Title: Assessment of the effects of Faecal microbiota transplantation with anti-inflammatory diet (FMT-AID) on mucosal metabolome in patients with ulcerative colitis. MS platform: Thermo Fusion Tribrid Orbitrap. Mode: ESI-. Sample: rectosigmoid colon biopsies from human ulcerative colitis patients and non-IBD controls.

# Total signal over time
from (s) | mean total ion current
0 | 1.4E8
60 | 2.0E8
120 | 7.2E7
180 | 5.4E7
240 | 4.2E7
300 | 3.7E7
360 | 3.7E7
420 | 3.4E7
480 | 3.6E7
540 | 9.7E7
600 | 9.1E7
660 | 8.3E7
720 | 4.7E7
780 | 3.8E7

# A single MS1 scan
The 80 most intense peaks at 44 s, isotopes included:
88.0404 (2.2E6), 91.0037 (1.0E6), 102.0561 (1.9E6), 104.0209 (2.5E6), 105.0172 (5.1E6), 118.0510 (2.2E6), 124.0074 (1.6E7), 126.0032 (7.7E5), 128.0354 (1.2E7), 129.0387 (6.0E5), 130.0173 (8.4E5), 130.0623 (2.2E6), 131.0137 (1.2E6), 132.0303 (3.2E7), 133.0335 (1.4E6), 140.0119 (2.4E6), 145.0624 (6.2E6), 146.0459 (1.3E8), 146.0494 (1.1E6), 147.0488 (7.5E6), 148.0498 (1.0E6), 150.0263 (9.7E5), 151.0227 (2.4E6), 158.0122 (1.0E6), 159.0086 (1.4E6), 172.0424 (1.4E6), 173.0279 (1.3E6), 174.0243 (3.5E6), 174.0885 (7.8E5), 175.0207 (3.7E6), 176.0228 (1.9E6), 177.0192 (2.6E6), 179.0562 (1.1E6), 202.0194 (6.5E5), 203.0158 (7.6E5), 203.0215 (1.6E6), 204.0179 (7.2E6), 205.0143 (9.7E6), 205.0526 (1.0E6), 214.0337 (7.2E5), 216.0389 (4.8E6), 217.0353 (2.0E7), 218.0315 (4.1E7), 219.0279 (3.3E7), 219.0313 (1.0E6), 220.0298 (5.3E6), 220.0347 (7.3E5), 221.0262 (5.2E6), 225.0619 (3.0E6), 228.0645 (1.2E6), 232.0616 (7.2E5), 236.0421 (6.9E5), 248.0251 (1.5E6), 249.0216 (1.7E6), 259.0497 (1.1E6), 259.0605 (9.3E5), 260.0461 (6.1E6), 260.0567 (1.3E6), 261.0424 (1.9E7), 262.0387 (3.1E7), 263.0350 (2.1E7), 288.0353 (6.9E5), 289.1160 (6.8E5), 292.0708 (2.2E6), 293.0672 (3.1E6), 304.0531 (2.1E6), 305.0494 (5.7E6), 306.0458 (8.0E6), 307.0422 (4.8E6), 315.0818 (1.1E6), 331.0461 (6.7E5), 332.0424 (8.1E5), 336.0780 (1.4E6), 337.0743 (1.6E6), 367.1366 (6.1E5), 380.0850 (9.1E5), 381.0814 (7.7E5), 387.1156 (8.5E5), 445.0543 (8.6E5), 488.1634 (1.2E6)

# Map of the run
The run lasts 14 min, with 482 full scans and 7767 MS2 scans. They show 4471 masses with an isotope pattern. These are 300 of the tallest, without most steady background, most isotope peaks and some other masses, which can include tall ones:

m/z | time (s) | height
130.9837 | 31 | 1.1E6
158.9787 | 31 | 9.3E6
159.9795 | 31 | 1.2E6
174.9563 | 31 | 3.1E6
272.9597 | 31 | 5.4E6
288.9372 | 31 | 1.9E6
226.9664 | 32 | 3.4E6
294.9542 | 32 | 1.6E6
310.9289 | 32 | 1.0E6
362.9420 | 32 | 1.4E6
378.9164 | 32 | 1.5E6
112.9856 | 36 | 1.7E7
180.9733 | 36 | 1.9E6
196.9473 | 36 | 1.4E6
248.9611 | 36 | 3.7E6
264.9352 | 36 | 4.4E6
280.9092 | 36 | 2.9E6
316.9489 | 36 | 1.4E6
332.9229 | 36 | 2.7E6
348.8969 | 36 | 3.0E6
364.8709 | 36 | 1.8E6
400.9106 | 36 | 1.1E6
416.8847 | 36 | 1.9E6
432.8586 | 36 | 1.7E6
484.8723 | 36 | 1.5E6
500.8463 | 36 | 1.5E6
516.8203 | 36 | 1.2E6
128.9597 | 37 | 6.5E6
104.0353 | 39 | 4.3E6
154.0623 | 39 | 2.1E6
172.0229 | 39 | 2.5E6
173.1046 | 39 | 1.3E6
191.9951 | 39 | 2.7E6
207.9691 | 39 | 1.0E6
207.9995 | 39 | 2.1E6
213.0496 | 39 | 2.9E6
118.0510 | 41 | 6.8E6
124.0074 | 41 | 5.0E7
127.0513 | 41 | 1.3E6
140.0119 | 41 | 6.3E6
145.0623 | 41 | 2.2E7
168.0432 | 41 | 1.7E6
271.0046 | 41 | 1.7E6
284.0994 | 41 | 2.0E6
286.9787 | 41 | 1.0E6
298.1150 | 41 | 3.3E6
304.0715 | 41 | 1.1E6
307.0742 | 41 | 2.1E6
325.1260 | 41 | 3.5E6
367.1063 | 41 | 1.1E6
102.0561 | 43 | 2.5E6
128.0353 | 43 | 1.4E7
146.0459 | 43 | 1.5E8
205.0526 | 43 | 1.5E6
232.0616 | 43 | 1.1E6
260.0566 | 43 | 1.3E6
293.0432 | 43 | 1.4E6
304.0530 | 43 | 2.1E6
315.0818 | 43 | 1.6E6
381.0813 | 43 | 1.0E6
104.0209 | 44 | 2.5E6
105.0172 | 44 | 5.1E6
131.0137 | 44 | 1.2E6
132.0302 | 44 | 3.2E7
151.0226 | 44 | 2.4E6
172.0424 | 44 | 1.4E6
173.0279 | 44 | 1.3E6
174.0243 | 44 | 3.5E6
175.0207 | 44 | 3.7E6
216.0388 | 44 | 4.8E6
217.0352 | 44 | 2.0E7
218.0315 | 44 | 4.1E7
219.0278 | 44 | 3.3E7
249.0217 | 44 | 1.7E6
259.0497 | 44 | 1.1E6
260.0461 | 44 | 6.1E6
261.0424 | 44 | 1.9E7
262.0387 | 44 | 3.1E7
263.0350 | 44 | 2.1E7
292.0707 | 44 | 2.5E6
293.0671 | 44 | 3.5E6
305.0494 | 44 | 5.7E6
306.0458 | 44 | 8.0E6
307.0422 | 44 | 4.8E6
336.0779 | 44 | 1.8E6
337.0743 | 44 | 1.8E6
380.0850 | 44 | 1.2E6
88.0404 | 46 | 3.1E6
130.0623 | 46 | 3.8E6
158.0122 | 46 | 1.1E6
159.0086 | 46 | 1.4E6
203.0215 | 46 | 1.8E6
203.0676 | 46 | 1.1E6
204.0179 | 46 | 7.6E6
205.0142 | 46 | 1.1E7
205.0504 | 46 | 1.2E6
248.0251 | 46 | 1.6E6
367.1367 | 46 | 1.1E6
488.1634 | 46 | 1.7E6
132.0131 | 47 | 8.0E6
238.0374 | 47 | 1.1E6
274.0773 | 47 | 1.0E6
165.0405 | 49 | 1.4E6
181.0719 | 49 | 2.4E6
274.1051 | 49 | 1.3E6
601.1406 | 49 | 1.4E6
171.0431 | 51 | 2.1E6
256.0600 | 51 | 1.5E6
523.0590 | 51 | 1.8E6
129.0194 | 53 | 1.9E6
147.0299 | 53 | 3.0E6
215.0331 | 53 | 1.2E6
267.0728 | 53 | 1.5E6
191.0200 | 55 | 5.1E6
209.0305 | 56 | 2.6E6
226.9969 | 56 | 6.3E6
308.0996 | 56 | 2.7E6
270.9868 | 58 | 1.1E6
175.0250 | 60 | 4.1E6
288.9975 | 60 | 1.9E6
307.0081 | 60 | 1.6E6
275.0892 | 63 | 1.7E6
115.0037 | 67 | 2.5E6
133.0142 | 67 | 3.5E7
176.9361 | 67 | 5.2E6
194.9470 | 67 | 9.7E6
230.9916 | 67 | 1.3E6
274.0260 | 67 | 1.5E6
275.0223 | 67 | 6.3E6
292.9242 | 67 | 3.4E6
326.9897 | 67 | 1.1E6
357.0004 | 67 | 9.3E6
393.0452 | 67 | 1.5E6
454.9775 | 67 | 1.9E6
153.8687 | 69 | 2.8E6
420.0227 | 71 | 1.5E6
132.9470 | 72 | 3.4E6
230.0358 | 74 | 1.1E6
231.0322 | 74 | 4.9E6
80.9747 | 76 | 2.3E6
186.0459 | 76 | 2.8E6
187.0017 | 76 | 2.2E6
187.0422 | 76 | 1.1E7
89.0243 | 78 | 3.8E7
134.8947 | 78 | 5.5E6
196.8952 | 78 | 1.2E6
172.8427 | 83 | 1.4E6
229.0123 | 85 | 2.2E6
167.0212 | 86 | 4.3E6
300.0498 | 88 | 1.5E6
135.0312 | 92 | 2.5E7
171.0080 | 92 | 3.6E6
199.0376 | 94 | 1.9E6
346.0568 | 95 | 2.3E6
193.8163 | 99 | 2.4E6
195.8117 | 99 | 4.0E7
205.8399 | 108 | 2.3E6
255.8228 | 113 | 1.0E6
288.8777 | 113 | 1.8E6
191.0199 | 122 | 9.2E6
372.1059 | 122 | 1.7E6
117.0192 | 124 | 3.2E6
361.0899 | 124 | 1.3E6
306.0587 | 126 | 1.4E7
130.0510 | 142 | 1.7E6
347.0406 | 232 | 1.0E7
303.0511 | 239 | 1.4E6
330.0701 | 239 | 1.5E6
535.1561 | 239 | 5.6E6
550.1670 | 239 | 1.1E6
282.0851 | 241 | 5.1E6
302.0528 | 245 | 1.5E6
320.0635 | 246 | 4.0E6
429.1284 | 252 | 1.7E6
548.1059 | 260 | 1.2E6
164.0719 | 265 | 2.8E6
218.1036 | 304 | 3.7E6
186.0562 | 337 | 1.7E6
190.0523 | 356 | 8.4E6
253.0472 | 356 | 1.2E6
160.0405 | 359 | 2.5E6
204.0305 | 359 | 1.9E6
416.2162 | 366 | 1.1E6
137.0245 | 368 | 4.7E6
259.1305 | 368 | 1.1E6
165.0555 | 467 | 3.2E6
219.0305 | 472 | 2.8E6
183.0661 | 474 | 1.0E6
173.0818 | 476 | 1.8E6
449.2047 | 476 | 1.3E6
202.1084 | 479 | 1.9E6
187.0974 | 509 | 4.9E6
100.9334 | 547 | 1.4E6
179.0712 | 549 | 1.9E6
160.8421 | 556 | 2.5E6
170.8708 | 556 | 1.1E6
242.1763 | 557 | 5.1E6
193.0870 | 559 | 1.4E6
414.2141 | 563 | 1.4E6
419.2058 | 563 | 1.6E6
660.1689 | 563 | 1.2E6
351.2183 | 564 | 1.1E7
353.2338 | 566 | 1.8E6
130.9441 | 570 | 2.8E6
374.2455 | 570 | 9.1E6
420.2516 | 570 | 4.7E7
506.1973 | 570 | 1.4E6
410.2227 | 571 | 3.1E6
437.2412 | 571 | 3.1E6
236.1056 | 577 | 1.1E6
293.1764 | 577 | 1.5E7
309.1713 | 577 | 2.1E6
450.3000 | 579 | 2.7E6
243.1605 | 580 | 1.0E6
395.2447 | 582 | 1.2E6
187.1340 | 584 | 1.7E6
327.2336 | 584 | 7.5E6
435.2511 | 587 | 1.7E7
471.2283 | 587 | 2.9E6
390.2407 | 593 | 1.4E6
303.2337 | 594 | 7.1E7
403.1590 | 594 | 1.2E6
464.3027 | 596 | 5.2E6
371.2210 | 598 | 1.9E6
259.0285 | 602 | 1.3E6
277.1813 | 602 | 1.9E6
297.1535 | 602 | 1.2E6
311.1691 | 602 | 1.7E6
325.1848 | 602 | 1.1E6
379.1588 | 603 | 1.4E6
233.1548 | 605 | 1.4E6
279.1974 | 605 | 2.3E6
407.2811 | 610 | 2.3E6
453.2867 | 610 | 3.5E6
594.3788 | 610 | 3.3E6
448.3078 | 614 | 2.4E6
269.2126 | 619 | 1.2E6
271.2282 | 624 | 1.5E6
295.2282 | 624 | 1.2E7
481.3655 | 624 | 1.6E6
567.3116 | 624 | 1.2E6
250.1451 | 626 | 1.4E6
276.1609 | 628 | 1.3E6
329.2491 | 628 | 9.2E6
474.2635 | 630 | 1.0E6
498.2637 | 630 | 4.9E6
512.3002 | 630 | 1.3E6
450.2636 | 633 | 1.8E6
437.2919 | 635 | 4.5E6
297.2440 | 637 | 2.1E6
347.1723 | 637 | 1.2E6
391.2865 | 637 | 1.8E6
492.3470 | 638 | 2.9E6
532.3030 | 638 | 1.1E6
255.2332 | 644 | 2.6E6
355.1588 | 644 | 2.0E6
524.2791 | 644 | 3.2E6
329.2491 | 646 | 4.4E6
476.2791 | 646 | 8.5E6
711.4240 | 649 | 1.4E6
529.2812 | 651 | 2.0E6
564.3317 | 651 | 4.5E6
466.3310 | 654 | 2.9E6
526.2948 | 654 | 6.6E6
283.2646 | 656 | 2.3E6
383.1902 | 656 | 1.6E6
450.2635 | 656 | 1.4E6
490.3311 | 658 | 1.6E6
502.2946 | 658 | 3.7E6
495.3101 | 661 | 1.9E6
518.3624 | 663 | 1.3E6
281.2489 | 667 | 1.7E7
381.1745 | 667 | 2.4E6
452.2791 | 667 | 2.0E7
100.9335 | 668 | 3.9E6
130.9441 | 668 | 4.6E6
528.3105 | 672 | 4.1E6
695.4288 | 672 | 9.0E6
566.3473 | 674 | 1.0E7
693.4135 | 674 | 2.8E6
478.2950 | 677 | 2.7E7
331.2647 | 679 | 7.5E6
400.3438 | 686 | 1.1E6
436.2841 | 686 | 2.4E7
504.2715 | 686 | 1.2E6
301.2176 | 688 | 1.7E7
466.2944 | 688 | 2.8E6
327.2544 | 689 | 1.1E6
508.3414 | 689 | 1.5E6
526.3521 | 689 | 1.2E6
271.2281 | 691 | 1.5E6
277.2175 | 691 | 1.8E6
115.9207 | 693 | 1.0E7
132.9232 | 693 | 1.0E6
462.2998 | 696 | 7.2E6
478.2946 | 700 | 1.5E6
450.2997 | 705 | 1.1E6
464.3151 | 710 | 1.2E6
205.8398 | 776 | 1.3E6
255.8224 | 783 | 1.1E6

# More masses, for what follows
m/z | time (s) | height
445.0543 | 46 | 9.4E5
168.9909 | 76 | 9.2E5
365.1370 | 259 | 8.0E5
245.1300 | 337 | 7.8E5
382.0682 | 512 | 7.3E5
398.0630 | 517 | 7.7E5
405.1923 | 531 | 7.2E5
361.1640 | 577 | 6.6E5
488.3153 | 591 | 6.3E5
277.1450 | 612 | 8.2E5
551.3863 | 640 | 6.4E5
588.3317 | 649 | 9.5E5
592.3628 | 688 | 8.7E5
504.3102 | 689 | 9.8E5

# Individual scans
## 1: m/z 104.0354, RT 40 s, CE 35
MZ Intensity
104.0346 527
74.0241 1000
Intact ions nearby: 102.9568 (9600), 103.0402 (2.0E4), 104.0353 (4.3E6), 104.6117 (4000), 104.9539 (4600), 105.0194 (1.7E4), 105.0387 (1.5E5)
Best structure, with high confidence: SERINE, NC(CO)C(=O)O (C3H7NO3, [M-H]-).
Possible structures for C3H7NO3 [M-H]- (probability):
SERINE, NC(CO)C(=O)O 0.91
other 0.09
Peak formulas, by exact mass:
74.0241 C2H4NO2- glycinate
104.0346 C3H6NO3- (precursor)

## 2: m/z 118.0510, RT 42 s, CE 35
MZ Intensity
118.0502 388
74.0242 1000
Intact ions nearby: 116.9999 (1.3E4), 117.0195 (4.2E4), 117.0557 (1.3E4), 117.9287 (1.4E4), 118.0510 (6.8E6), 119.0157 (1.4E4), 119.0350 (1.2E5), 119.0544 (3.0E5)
Best structure, with high confidence: threonine, CC(O)C(N)C(=O)O (C4H9NO3, [M-H]-). Class: Carboxylic acids and derivatives.
Possible structures for C4H9NO3 [M-H]- (probability):
threonine, CC(O)C(N)C(=O)O 0.91
other 0.09
Peak formulas, by exact mass:
74.0242 C2H4NO2- glycinate
118.0502 C4H8NO3- (precursor)

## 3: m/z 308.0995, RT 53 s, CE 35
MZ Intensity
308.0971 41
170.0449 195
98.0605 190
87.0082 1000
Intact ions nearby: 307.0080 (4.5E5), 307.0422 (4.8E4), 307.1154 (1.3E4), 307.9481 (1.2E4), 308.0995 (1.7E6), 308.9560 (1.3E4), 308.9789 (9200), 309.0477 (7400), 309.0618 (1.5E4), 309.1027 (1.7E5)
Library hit: N-acetylneuraminate; C11H19NO9; [M-H]-; CC(=O)NC1C(O)CC(O)(C(=O)O)OC1C(O)C(O)CO. The spectrum does not separate it from Aceneuramic acid (CC(=O)NC(C(O)CC(=O)C(=O)O)C(O)C(O)C(O)CO).
Peak formulas, by exact mass:
87.0082 C3H3O3-
98.0605 C5H8NO-
170.0449 C7H8NO4-
308.0971 C11H18NO9- (precursor)

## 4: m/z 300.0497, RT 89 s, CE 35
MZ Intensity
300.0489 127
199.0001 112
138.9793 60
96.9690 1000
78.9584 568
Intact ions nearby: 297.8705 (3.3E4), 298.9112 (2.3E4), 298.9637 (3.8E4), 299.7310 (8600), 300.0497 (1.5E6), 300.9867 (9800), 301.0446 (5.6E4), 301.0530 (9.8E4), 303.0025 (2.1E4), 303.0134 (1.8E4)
[M-H]- of C8H16NO9P; best candidate, uncertain: N-Acetyl-D-Glucosamine 6-Phosphate, CC(=O)NC1C(O)OC(COP(=O)(O)O)C(O)C1O. Class: Organooxygen compounds.
Possible structures for C8H16NO9P [M-H]- (probability):
N-Acetyl-D-Glucosamine 6-Phosphate, CC(=O)NC1C(O)OC(COP(=O)(O)O)C(O)C1O 0.61
CC(=O)NC(C=O)C(O)C(O)C(O)COP(=O)(O)O 0.07
other 0.32
Peak formulas, by exact mass:
78.9584 O3P-
96.9690 H2O4P-
138.9793 C2H4O5P-
199.0001 C4H8O7P-
300.0489 C8H15NO9P- (precursor)

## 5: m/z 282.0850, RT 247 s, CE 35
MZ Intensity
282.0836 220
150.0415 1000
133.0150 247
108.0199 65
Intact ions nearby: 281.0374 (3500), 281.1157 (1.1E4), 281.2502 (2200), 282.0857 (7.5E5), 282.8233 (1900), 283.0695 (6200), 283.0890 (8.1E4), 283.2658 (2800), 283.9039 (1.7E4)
Neutral formula C10H13N5O5 ([M-H]-); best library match Guanosine, SMILES N=c1nc(O)c2ncn(C3OC(CO)C(O)C3O)c2[nH]1.
Peak formulas, by exact mass:
108.0199 C4H2N3O-
150.0415 C5H4N5O-
282.0836 C10H12N5O5- (precursor)

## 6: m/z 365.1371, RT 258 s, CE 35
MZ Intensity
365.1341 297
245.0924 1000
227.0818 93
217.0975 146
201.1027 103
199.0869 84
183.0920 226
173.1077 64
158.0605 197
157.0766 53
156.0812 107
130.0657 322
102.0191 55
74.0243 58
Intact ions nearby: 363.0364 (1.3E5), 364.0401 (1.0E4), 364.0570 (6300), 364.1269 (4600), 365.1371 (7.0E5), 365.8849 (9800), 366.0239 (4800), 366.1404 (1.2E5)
[M-H]- of C17H22N2O7; a weak lead is Tryptophan 2-C-mannoside, NC(Cc1c(C2OC(CO)C(O)C(O)C2O)[nH]c2ccccc12)C(=O)O or something close to it.
Possible structures for C17H22N2O7 [M-H]- (probability):
Tryptophan 2-C-mannoside, NC(Cc1c(C2OC(CO)C(O)C(O)C2O)[nH]c2ccccc12)C(=O)O 0.38
O=C(O)C1Cc2c([nH]c3ccccc23)C(C(O)C(O)C(O)C(O)CO)N1 0.13
other 0.49
Peak formulas, by exact mass:
74.0243 C2H4NO2-
102.0191 C3H4NO3-
130.0657 C9H8N-
156.0812 C11H10N-
157.0766 C10H9N2-
158.0605 C10H8NO-
173.1077 C11H13N2-
183.0920 C12H11N2-
199.0869 C12H11N2O-
201.1027 C12H13N2O-
217.0975 C12H13N2O2-
227.0818 C13H11N2O2-
245.0924 C13H13N2O3-
365.1341 C17H21N2O7- (precursor)

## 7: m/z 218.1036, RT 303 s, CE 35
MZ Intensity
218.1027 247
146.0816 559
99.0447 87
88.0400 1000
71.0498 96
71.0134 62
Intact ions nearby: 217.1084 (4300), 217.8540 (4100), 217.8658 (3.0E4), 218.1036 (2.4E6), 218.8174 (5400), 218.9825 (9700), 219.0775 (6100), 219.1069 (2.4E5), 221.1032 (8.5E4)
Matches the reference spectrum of pantothenic acid. Formula C9H17NO5, ion [M-H]-, structure CC(C)(CO)C(O)C(=O)NCCC(=O)O. Regioisomers cannot be ruled out by MS2.
Peak formulas, by exact mass:
71.0134 C3H3O2-
71.0498 C4H7O-
88.0400 C3H6NO2-
99.0447 C5H7O2-
146.0816 C6H12NO3-
218.1027 C9H16NO5- (precursor)

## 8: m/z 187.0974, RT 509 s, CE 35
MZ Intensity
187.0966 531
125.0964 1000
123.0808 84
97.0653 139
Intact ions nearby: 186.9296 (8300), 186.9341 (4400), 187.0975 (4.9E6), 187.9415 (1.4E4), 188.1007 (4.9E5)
Best structure, with high confidence: Azelaic acid, O=C(O)CCCCCCCC(=O)O (C9H16O4, [M-H]-).
Possible structures for C9H16O4 [M-H]- (probability):
Azelaic acid, O=C(O)CCCCCCCC(=O)O 0.91
other 0.09
Peak formulas, by exact mass:
97.0653 C6H9O-
123.0808 C8H11O-
125.0964 C8H13O-
187.0966 C9H15O4- (precursor)

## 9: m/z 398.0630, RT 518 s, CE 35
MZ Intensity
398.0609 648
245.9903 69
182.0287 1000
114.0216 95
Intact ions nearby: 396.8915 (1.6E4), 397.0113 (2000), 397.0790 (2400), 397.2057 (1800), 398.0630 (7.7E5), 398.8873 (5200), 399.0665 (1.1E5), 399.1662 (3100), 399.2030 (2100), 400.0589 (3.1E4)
[M-H]- of C16H15F2N3O5S, probably COc1ccnc(CS(=O)(=O)c2nc3ccc(OC(F)F)cc3[nH]2)c1OC.
Possible structures for C16H15F2N3O5S [M-H]- (probability):
COc1ccnc(CS(=O)(=O)c2nc3ccc(OC(F)F)cc3[nH]2)c1OC 0.80
other 0.20
Peak formulas, by exact mass:
182.0287 C5H9FNO3S-
398.0609 C16H14F2N3O5S- (precursor)

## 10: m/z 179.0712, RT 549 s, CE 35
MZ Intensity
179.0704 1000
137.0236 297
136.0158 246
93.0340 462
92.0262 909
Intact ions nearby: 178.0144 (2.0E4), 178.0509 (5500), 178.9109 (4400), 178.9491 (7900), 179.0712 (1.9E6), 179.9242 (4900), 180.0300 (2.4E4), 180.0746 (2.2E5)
[M-H]- of Propylparaben (C10H12O3); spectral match. CCCOC(=O)c1ccc(O)cc1.
Peak formulas, by exact mass:
92.0262 C6H4O-•
93.0340 C6H5O-
136.0158 C7H4O3-•
137.0236 C7H5O3-
179.0704 C10H11O3- (precursor)

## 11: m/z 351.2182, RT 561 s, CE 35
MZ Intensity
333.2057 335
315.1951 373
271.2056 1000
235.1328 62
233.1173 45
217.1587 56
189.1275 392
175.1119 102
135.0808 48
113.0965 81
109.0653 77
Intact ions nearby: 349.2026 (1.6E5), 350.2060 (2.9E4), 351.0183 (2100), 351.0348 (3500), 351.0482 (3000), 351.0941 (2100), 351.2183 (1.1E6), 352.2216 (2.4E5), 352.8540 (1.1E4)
Prostaglandin E2, C20H32O5, [M-H]-, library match (level 2). SMILES CCCCCC(O)C=CC1C(O)CC(=O)C1CC=CCCCC(=O)O Could also be prostaglandin h2 (CCCCCC(O)C=CC1C2CC(OO2)C1CC=CCCCC(=O)O).
Peak formulas, by exact mass:
109.0653 C7H9O-
113.0965 C7H13O-
135.0808 C9H11O-
175.1119 C12H15O-
189.1275 C13H17O-
217.1587 C15H21O-
233.1173 C14H17O3-
235.1328 C14H19O3-
271.2056 C19H27O-
315.1951 C20H27O3-
333.2057 C20H29O4-

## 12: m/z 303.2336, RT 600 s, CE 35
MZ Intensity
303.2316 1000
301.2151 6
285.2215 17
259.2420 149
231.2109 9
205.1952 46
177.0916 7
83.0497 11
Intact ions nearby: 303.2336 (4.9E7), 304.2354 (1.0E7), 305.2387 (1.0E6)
[M-H]- of C20H32O2. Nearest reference: FA 20:4; the fit is partial. The chain is known only by its carbons and double bonds.
Peak formulas, by exact mass:
83.0497 C5H7O-
177.0916 C11H13O2-
205.1952 C15H25-
231.2109 C17H27-
259.2420 C19H31-
285.2215 C20H29O-
303.2316 C20H31O2- (precursor)

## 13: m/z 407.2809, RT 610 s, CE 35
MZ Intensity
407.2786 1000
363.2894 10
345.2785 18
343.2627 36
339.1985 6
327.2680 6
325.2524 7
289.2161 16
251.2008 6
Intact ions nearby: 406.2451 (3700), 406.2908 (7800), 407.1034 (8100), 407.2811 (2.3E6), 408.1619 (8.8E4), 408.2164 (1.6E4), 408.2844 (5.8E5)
C24H40O5, seen as [M-H]-. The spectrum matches cholic acid, CC(CCC(=O)O)C1CCC2C3C(O)CC4CC(O)CCC4(C)C3CC(O)C12C (MSI level 2).
Peak formulas, by exact mass:
251.2008 C16H27O2-
289.2161 C19H29O2-
343.2627 C23H35O2-
345.2785 C23H37O2-
363.2894 C23H39O3-
407.2786 C24H39O5- (precursor)

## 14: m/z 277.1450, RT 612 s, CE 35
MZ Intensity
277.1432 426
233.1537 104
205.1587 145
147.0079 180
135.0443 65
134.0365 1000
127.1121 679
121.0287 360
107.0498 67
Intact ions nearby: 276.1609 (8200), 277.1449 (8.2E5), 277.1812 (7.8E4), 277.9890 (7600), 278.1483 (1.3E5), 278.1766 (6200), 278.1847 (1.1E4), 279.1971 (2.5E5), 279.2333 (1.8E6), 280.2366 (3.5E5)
[M-H]- of C16H22O4; best candidate, uncertain: MEHP, CCCCC(CC)COC(=O)c1ccccc1C(=O)O. Class: Benzene and substituted derivatives.
Possible structures for C16H22O4 [M-H]- (probability):
MEHP, CCCCC(CC)COC(=O)c1ccccc1C(=O)O 0.50
Octyl hydrogen phthalate, CCCCCCCCOC(=O)c1ccccc1C(=O)O 0.11
other 0.39
Peak formulas, by exact mass:
107.0498 C7H7O-
121.0287 C7H5O2-
127.1121 C8H15O-
134.0365 C8H6O2-•
135.0443 C8H7O2-
205.1587 C14H21O-
233.1537 C15H21O2-
277.1432 C16H21O4- (precursor)

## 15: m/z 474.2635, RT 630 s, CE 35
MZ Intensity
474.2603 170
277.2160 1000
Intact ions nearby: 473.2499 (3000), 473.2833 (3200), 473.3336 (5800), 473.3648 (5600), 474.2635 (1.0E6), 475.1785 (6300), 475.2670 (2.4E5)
lysophosphatidylethanolamine; LPE 18:3; C23H42NO7P; [M-H]-.
Peak formulas, by exact mass:
277.2160 C18H29O2-
474.2603 C23H41NO7P- (precursor)

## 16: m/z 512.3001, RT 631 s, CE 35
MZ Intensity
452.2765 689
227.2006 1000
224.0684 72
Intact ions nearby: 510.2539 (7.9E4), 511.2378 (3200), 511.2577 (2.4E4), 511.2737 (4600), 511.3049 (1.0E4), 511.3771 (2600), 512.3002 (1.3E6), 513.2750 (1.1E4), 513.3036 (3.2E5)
Fragments are those of a lysophosphatidylcholine. Mass fits LPC 14:0, C22H46NO7P, as [M+HCOO]-.
Peak formulas, by exact mass:
224.0684 C7H15NO5P-
227.2006 C14H27O2-
452.2765 C21H43NO7P-

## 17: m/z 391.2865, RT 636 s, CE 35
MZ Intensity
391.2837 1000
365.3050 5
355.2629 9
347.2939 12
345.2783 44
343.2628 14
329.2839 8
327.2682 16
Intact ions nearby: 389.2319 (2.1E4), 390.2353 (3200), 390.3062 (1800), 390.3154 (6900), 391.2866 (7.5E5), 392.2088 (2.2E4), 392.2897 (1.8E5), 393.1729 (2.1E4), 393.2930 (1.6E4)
[M-H]-, C24H40O4, CC(CCC(=O)O)C1CCC2C3CCC4CC(O)CCC4(C)C3CC(O)C12C, Deoxycholic acid [level 2] The spectrum does not separate it from ChenoDeoxyCholic acid (CC(CCC(=O)O)C1CCC2C3C(O)CC4CC(O)CCC4(C)C3CCC12C).
Peak formulas, by exact mass:
327.2682 C23H35O-
329.2839 C23H37O-
343.2628 C23H35O2-
345.2783 C23H37O2-
347.2939 C23H39O2-
355.2629 C24H35O2-
391.2837 C24H39O4- (precursor)

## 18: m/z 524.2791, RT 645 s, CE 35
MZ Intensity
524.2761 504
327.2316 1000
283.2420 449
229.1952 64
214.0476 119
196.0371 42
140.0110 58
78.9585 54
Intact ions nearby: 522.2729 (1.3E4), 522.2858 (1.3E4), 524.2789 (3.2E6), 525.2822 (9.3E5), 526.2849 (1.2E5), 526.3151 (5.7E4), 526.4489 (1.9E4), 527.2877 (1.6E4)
LPE 22:6, C27H44NO7P, [M-H]-; lysophosphatidylethanolamine by its class-specific fragments. The chain is known only by its carbons and double bonds.
Peak formulas, by exact mass:
78.9585 O3P-
140.0110 C2H7NO4P-
196.0371 C5H11NO5P-
214.0476 C5H13NO6P-
229.1952 C17H25-
283.2420 C21H31-
327.2316 C22H31O2-
524.2761 C27H43NO7P- (precursor)

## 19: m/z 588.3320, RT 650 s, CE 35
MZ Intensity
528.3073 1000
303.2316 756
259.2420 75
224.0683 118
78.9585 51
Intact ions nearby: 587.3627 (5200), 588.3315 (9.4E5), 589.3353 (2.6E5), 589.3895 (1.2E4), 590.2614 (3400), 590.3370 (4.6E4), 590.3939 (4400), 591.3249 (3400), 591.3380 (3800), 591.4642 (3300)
Lipid: LPC 20:4 (C28H50NO7P, [M+HCOO]-). The chain is known only by its carbons and double bonds.
Peak formulas, by exact mass:
78.9585 O3P-
224.0683 C7H15NO5P-
259.2420 C19H31-
303.2316 C20H31O2-
528.3073 C27H47NO7P-

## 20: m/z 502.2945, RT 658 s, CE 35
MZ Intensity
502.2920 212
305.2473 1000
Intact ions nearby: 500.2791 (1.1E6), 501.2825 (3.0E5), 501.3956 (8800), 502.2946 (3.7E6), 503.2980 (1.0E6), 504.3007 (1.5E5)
lysophosphatidylethanolamine; LPE 20:3; C25H46NO7P; [M-H]-. Double-bond position and branching are not determined.
Peak formulas, by exact mass:
305.2473 C20H33O2-
502.2920 C25H45NO7P- (precursor)

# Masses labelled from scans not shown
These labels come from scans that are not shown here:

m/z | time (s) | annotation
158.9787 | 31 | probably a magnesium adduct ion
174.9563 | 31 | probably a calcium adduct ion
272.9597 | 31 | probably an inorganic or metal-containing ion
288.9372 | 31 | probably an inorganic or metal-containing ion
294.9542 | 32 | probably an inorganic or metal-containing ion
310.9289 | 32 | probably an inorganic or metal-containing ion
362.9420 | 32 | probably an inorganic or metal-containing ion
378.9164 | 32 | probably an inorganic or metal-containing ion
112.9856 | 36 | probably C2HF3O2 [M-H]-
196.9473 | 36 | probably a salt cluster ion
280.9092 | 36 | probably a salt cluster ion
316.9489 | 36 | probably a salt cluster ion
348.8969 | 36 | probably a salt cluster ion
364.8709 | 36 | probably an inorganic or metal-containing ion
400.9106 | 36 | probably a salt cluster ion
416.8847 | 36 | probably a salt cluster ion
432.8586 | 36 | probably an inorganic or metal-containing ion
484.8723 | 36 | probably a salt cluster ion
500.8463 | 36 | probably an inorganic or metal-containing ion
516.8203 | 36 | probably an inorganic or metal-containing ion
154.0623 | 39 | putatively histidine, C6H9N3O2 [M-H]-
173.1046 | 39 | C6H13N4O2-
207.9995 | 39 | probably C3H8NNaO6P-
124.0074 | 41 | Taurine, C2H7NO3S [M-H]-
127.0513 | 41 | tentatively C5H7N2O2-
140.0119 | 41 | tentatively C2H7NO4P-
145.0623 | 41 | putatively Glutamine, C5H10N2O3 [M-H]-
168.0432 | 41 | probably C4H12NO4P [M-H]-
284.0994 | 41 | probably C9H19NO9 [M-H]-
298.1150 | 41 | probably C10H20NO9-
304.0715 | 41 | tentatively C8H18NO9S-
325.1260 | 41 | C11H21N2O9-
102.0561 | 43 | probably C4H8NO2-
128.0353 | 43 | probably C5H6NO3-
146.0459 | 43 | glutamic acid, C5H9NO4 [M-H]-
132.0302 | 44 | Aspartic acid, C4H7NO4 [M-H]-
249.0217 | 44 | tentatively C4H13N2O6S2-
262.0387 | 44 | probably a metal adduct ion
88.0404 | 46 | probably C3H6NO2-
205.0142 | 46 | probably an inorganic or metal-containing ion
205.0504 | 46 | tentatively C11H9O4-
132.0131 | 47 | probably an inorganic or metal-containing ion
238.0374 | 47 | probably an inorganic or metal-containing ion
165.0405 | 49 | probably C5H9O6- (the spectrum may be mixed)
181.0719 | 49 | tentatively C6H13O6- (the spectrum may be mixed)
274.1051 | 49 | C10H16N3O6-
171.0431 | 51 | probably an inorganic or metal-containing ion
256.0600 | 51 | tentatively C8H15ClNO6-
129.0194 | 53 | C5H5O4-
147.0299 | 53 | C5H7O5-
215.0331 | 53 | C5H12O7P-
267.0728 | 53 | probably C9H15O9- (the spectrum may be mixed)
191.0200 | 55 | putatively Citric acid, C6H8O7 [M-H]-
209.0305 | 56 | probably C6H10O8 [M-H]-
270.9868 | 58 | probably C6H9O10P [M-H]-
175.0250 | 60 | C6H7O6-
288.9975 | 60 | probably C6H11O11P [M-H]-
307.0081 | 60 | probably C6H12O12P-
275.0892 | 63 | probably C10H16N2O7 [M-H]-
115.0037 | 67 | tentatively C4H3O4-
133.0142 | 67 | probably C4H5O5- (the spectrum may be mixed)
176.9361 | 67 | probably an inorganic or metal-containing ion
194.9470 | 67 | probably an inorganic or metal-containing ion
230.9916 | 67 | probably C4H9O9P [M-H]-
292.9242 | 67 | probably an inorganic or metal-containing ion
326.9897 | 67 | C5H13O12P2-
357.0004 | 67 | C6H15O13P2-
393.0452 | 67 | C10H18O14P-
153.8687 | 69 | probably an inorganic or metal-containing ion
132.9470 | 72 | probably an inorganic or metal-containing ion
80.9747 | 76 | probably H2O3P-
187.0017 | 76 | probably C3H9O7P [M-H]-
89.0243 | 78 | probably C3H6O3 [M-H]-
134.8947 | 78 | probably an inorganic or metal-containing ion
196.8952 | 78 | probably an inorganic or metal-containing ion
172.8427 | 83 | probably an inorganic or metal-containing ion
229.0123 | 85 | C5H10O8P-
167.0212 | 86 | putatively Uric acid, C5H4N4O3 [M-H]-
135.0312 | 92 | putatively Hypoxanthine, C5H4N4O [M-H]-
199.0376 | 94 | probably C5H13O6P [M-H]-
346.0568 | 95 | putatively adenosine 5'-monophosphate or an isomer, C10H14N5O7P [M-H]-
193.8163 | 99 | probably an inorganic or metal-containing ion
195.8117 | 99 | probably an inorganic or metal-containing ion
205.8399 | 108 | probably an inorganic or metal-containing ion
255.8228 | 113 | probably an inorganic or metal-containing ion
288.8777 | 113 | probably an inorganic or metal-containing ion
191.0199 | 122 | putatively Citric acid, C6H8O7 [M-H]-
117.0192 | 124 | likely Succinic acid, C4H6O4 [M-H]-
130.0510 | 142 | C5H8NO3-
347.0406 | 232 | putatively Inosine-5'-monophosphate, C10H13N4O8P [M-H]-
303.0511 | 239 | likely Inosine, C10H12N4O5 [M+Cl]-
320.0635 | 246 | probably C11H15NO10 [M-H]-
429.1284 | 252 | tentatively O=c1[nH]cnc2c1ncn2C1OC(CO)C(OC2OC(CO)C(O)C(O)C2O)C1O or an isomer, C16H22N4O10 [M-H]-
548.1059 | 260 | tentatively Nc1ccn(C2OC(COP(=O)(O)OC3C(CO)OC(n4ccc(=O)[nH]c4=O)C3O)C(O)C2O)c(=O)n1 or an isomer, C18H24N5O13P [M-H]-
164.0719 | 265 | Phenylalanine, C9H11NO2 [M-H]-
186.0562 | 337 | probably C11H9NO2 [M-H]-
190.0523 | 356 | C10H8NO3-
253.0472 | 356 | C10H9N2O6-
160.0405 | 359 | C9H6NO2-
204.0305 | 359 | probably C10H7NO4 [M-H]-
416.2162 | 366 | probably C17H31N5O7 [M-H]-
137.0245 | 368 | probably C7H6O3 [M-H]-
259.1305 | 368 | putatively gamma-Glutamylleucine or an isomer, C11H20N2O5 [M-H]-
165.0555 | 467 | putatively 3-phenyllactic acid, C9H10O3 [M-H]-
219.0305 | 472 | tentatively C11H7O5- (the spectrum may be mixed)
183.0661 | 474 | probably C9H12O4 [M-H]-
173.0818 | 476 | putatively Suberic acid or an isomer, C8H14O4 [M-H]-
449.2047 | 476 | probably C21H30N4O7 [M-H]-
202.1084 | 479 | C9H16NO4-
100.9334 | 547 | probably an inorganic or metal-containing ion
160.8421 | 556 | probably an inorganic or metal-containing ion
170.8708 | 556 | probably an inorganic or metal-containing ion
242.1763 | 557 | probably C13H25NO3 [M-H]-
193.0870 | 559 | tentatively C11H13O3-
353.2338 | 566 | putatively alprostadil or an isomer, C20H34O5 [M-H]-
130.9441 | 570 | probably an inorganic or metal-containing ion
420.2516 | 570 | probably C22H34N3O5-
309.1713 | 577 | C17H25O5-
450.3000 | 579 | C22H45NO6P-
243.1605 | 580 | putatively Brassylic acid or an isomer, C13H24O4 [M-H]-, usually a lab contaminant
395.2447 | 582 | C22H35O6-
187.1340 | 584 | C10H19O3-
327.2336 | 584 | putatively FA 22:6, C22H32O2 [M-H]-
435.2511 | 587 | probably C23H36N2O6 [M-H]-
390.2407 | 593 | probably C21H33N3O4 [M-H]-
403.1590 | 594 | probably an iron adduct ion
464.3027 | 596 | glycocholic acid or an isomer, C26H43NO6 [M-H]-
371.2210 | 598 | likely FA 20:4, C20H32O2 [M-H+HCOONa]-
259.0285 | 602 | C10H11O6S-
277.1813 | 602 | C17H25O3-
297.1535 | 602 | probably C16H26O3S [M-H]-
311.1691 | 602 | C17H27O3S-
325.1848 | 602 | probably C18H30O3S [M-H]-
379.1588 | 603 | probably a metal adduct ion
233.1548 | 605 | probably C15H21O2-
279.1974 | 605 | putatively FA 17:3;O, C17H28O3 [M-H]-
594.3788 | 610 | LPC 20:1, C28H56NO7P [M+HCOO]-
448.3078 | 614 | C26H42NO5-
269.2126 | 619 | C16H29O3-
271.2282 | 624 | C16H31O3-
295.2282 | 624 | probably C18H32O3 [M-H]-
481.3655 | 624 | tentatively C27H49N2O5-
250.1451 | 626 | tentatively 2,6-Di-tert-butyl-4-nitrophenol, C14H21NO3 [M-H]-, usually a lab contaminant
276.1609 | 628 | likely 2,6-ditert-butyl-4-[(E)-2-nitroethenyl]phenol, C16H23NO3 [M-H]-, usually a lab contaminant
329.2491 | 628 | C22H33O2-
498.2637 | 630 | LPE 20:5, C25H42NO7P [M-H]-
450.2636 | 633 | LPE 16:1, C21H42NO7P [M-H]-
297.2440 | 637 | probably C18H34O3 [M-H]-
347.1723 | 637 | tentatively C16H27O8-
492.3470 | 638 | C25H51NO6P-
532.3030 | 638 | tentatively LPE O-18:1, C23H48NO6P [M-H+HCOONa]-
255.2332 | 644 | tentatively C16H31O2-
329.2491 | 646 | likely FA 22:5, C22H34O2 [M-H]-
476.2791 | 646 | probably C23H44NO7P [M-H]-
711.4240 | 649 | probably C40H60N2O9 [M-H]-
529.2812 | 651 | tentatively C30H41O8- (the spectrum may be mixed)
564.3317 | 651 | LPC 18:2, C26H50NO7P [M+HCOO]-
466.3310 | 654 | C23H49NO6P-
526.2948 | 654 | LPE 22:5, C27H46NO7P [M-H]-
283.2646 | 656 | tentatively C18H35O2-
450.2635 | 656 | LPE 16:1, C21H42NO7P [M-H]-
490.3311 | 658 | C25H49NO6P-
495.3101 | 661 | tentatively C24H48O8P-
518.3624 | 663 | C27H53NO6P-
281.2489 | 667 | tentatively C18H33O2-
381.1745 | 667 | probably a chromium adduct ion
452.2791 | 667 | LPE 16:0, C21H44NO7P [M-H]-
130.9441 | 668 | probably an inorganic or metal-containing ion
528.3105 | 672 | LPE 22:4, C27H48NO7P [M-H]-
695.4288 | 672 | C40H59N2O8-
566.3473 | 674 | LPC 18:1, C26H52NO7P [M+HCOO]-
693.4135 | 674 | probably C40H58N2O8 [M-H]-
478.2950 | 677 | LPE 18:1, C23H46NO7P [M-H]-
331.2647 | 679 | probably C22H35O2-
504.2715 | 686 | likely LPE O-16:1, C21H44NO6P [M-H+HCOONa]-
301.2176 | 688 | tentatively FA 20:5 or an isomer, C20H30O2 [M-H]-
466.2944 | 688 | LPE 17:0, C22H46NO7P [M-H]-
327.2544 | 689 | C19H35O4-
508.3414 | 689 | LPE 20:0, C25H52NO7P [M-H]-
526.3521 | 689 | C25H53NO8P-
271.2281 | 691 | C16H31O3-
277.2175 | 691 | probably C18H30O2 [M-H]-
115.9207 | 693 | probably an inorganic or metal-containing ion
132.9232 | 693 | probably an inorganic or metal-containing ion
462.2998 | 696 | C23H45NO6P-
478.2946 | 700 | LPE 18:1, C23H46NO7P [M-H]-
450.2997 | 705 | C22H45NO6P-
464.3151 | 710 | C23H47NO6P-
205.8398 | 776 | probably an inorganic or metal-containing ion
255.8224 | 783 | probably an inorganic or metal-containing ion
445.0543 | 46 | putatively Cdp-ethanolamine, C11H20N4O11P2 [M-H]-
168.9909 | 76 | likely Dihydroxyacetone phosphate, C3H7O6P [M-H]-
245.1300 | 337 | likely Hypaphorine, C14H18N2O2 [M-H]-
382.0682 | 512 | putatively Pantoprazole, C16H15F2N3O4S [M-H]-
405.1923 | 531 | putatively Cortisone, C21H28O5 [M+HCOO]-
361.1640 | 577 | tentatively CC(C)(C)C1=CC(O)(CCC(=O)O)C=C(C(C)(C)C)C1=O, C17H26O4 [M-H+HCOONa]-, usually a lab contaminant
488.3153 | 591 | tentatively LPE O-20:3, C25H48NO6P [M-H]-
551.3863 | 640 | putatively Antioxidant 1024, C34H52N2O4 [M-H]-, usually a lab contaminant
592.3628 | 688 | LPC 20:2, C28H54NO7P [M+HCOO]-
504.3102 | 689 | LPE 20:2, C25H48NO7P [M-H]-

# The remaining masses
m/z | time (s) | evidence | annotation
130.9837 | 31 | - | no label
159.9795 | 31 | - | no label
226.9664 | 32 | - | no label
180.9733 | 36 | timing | probably [M-H+HCOONa]- of the molecule that gives 112.9856 (C2HF3O2)
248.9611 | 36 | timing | probably [2M+Na-2H]- of the molecule that gives 112.9856 (C2HF3O2)
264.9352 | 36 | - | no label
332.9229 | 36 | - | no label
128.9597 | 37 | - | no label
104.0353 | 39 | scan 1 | SERINE, C3H7NO3 [M-H]-
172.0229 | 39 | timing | probably [M-H+HCOONa]- of the molecule that gives 104.0353 (SERINE)
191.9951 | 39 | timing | probably [M-H+HCOONa]- of the molecule that gives 124.0074 (Taurine)
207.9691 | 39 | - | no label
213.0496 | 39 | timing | probably [M-H+HCOONa]- of the molecule that gives 145.0623 (putatively Glutamine)
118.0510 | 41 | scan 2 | threonine, C4H9NO3 [M-H]-
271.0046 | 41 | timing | probably [2M+Na-2H]- of the molecule that gives 124.0074 (Taurine)
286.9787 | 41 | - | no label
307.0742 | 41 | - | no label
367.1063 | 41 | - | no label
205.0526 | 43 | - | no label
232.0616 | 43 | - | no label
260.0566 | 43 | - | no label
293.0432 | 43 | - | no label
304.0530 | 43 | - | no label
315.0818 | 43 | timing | probably [2M+Na-2H]- of the molecule that gives 146.0459 (glutamic acid)
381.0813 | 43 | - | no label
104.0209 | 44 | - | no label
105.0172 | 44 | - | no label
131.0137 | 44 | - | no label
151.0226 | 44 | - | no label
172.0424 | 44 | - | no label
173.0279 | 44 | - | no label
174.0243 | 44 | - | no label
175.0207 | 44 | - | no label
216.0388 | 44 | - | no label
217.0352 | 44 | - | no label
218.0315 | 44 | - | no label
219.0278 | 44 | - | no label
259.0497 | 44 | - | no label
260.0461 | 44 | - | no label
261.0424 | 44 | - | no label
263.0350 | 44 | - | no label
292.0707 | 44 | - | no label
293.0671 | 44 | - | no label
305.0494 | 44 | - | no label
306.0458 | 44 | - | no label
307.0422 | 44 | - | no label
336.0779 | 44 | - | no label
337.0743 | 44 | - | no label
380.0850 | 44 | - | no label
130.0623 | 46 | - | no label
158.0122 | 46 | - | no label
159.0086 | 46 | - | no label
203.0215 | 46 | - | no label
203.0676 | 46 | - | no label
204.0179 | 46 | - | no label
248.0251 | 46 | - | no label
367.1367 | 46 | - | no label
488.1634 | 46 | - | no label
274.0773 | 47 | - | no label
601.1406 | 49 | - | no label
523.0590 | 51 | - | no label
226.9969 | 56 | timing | probably [M+Cl]- of the molecule that gives 191.0200 (putatively Citric acid)
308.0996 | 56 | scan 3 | putatively N-acetylneuraminate or an isomer, C11H19NO9 [M-H]-
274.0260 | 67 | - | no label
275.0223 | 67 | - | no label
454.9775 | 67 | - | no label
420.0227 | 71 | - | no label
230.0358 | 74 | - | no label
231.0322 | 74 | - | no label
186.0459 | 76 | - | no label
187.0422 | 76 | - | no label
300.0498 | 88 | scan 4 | tentatively N-Acetyl-D-Glucosamine 6-Phosphate, C8H16NO9P [M-H]-
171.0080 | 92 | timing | probably [M+Cl]- of the molecule that gives 135.0312 (putatively Hypoxanthine)
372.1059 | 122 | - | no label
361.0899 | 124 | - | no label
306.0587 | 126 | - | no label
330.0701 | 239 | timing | probably [M+NO3]- of the molecule that gives 303.0511 (likely Inosine)
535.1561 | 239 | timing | probably [2M-H]- of the molecule that gives 303.0511 (likely Inosine)
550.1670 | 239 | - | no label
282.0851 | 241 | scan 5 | putatively Guanosine, C10H13N5O5 [M-H]-
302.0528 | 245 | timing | probably [M-H-H2O]- of the molecule that gives 320.0635 (C11H15NO10)
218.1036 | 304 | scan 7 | putatively pantothenic acid, C9H17NO5 [M-H]-
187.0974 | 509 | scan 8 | Azelaic acid, C9H16O4 [M-H]-
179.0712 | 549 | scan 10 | putatively Propylparaben, C10H12O3 [M-H]-
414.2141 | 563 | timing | probably [M+NO3]- of the molecule that gives 351.2183 (putatively Prostaglandin E2 or an isomer)
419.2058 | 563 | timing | probably [M-H+HCOONa]- of the molecule that gives 351.2183 (putatively Prostaglandin E2 or an isomer)
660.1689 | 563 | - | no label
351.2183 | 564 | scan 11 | putatively Prostaglandin E2 or an isomer, C20H32O5 [M-H]-
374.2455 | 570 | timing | probably [M-H]- of the molecule that gives 420.2516 (C21H33N3O3)
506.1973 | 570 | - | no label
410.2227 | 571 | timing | probably [M+Cl]- of the molecule that gives 420.2516 (C21H33N3O3)
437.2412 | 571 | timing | probably [M+NO3]- of the molecule that gives 420.2516 (C21H33N3O3)
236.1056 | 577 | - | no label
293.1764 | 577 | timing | probably [M-H]- of the molecule that gives 361.1640 (tentatively CC(C)(C)C1=CC(O)(CCC(=O)O)C=C(C(C)(C)C)C1=O), usually a lab contaminant
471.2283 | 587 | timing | probably [M+Cl]- of the molecule that gives 435.2511 (C23H36N2O6)
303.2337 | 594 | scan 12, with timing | probably [M-H]- of the molecule that gives 371.2210 (likely FA 20:4)
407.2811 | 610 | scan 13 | putatively cholic acid, C24H40O5 [M-H]-
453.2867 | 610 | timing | probably [M+HCOO]- of the molecule that gives 407.2811 (putatively cholic acid)
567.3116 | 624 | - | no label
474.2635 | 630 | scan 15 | LPE 18:3, C23H42NO7P [M-H]-
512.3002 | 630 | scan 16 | LPC 14:0, C22H46NO7P [M+HCOO]-
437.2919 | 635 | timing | probably [M+HCOO]- of the molecule that gives 391.2865 (putatively Deoxycholic acid or an isomer)
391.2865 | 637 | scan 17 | putatively Deoxycholic acid or an isomer, C24H40O4 [M-H]-
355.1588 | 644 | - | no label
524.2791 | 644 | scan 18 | LPE 22:6, C27H44NO7P [M-H]-
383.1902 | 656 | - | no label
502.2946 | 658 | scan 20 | LPE 20:3, C25H46NO7P [M-H]-
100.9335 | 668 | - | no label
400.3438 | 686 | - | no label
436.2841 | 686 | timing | probably [M-H]- of the molecule that gives 504.2715 (likely LPE O-16:1)
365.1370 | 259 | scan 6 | tentatively Tryptophan 2-C-mannoside or an isomer, C17H22N2O7 [M-H]-
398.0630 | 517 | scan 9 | likely COc1ccnc(CS(=O)(=O)c2nc3ccc(OC(F)F)cc3[nH]2)c1OC, C16H15F2N3O5S [M-H]-
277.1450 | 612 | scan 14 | tentatively MEHP, C16H22O4 [M-H]-, usually a lab contaminant
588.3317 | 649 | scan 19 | LPC 20:4, C28H50NO7P [M+HCOO]-

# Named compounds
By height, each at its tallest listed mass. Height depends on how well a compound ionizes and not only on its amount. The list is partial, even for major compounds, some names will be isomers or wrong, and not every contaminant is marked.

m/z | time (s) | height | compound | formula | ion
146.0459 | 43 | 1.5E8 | glutamic acid | C5H9NO4 | [M-H]-
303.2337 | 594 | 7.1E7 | likely FA 20:4 | C20H32O2 | probably [M-H]-
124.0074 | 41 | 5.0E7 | Taurine | C2H7NO3S | [M-H]-
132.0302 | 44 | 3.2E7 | Aspartic acid | C4H7NO4 | [M-H]-
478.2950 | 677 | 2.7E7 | LPE 18:1 | C23H46NO7P | [M-H]-
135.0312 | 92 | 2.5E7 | putatively Hypoxanthine | C5H4N4O | [M-H]-
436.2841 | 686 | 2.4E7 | likely LPE O-16:1 | C21H44NO6P | probably [M-H]-
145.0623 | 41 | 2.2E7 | putatively Glutamine | C5H10N2O3 | [M-H]-
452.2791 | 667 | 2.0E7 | LPE 16:0 | C21H44NO7P | [M-H]-
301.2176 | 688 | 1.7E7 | tentatively FA 20:5 or an isomer | C20H30O2 | [M-H]-
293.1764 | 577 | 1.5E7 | tentatively CC(C)(C)C1=CC(O)(CCC(=O)O)C=C(C(C)(C)C)C1=O, usually a lab contaminant | C17H26O4 | probably [M-H]-
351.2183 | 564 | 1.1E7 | putatively Prostaglandin E2 or an isomer | C20H32O5 | [M-H]-
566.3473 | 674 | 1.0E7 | LPC 18:1 | C26H52NO7P | [M+HCOO]-
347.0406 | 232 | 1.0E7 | putatively Inosine-5'-monophosphate | C10H13N4O8P | [M-H]-
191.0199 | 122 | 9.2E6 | putatively Citric acid | C6H8O7 | [M-H]-
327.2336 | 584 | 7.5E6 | putatively FA 22:6 | C22H32O2 | [M-H]-
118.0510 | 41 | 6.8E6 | threonine | C4H9NO3 | [M-H]-
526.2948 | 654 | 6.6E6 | LPE 22:5 | C27H46NO7P | [M-H]-
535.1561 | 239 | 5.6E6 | likely Inosine | C10H12N4O5 | probably [2M-H]-
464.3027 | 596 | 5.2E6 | glycocholic acid or an isomer | C26H43NO6 | [M-H]-
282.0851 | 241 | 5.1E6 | putatively Guanosine | C10H13N5O5 | [M-H]-
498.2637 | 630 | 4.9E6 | LPE 20:5 | C25H42NO7P | [M-H]-
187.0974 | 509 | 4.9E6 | Azelaic acid | C9H16O4 | [M-H]-
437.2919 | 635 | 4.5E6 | putatively Deoxycholic acid or an isomer | C24H40O4 | probably [M+HCOO]-
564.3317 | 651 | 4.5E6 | LPC 18:2 | C26H50NO7P | [M+HCOO]-
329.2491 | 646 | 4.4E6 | likely FA 22:5 | C22H34O2 | [M-H]-
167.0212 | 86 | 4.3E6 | putatively Uric acid | C5H4N4O3 | [M-H]-
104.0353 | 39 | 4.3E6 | SERINE | C3H7NO3 | [M-H]-
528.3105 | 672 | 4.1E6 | LPE 22:4 | C27H48NO7P | [M-H]-
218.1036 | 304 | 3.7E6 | putatively pantothenic acid | C9H17NO5 | [M-H]-
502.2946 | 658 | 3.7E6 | LPE 20:3 | C25H46NO7P | [M-H]-
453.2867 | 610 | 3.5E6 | putatively cholic acid | C24H40O5 | probably [M+HCOO]-
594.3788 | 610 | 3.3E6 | LPC 20:1 | C28H56NO7P | [M+HCOO]-
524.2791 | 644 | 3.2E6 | LPE 22:6 | C27H44NO7P | [M-H]-
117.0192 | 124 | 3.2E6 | likely Succinic acid | C4H6O4 | [M-H]-
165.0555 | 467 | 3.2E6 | putatively 3-phenyllactic acid | C9H10O3 | [M-H]-
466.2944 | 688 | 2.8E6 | LPE 17:0 | C22H46NO7P | [M-H]-
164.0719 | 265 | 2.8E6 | Phenylalanine | C9H11NO2 | [M-H]-
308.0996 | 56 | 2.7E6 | putatively N-acetylneuraminate or an isomer | C11H19NO9 | [M-H]-
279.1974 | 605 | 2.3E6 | putatively FA 17:3;O | C17H28O3 | [M-H]-
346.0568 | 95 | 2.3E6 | putatively adenosine 5'-monophosphate or an isomer | C10H14N5O7P | [M-H]-
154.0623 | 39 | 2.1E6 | putatively histidine | C6H9N3O2 | [M-H]-
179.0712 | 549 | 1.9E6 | putatively Propylparaben | C10H12O3 | [M-H]-
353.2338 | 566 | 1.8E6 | putatively alprostadil or an isomer | C20H34O5 | [M-H]-
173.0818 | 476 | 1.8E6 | putatively Suberic acid or an isomer | C8H14O4 | [M-H]-
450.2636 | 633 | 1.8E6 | LPE 16:1 | C21H42NO7P | [M-H]-
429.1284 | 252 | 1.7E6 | tentatively O=c1[nH]cnc2c1ncn2C1OC(CO)C(OC2OC(CO)C(O)C(O)C2O)C1O or an isomer | C16H22N4O10 | [M-H]-
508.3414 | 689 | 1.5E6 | LPE 20:0 | C25H52NO7P | [M-H]-
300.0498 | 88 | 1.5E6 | tentatively N-Acetyl-D-Glucosamine 6-Phosphate | C8H16NO9P | [M-H]-
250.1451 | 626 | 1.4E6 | tentatively 2,6-Di-tert-butyl-4-nitrophenol, usually a lab contaminant | C14H21NO3 | [M-H]-
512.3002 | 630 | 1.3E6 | LPC 14:0 | C22H46NO7P | [M+HCOO]-
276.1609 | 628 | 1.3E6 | likely 2,6-ditert-butyl-4-[(E)-2-nitroethenyl]phenol, usually a lab contaminant | C16H23NO3 | [M-H]-
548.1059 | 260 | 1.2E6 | tentatively Nc1ccn(C2OC(COP(=O)(O)OC3C(CO)OC(n4ccc(=O)[nH]c4=O)C3O)C(O)C2O)c(=O)n1 or an isomer | C18H24N5O13P | [M-H]-
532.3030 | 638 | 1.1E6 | tentatively LPE O-18:1 | C23H48NO6P | [M-H+HCOONa]-
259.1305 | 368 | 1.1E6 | putatively gamma-Glutamylleucine or an isomer | C11H20N2O5 | [M-H]-
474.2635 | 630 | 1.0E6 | LPE 18:3 | C23H42NO7P | [M-H]-
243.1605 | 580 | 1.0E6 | putatively Brassylic acid or an isomer, usually a lab contaminant | C13H24O4 | [M-H]-
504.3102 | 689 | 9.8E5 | LPE 20:2 | C25H48NO7P | [M-H]-
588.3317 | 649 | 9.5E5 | LPC 20:4 | C28H50NO7P | [M+HCOO]-
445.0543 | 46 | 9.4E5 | putatively Cdp-ethanolamine | C11H20N4O11P2 | [M-H]-
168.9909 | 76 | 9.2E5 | likely Dihydroxyacetone phosphate | C3H7O6P | [M-H]-
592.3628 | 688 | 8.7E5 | LPC 20:2 | C28H54NO7P | [M+HCOO]-
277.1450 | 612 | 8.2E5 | tentatively MEHP, usually a lab contaminant | C16H22O4 | [M-H]-
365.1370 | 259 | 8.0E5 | tentatively Tryptophan 2-C-mannoside or an isomer | C17H22N2O7 | [M-H]-
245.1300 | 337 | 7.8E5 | likely Hypaphorine | C14H18N2O2 | [M-H]-
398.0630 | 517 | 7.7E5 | likely COc1ccnc(CS(=O)(=O)c2nc3ccc(OC(F)F)cc3[nH]2)c1OC | C16H15F2N3O5S | [M-H]-
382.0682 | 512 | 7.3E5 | putatively Pantoprazole | C16H15F2N3O4S | [M-H]-
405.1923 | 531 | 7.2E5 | putatively Cortisone | C21H28O5 | [M+HCOO]-
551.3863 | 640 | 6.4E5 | putatively Antioxidant 1024, usually a lab contaminant | C34H52N2O4 | [M-H]-
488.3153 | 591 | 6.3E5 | tentatively LPE O-20:3 | C25H48NO6P | [M-H]-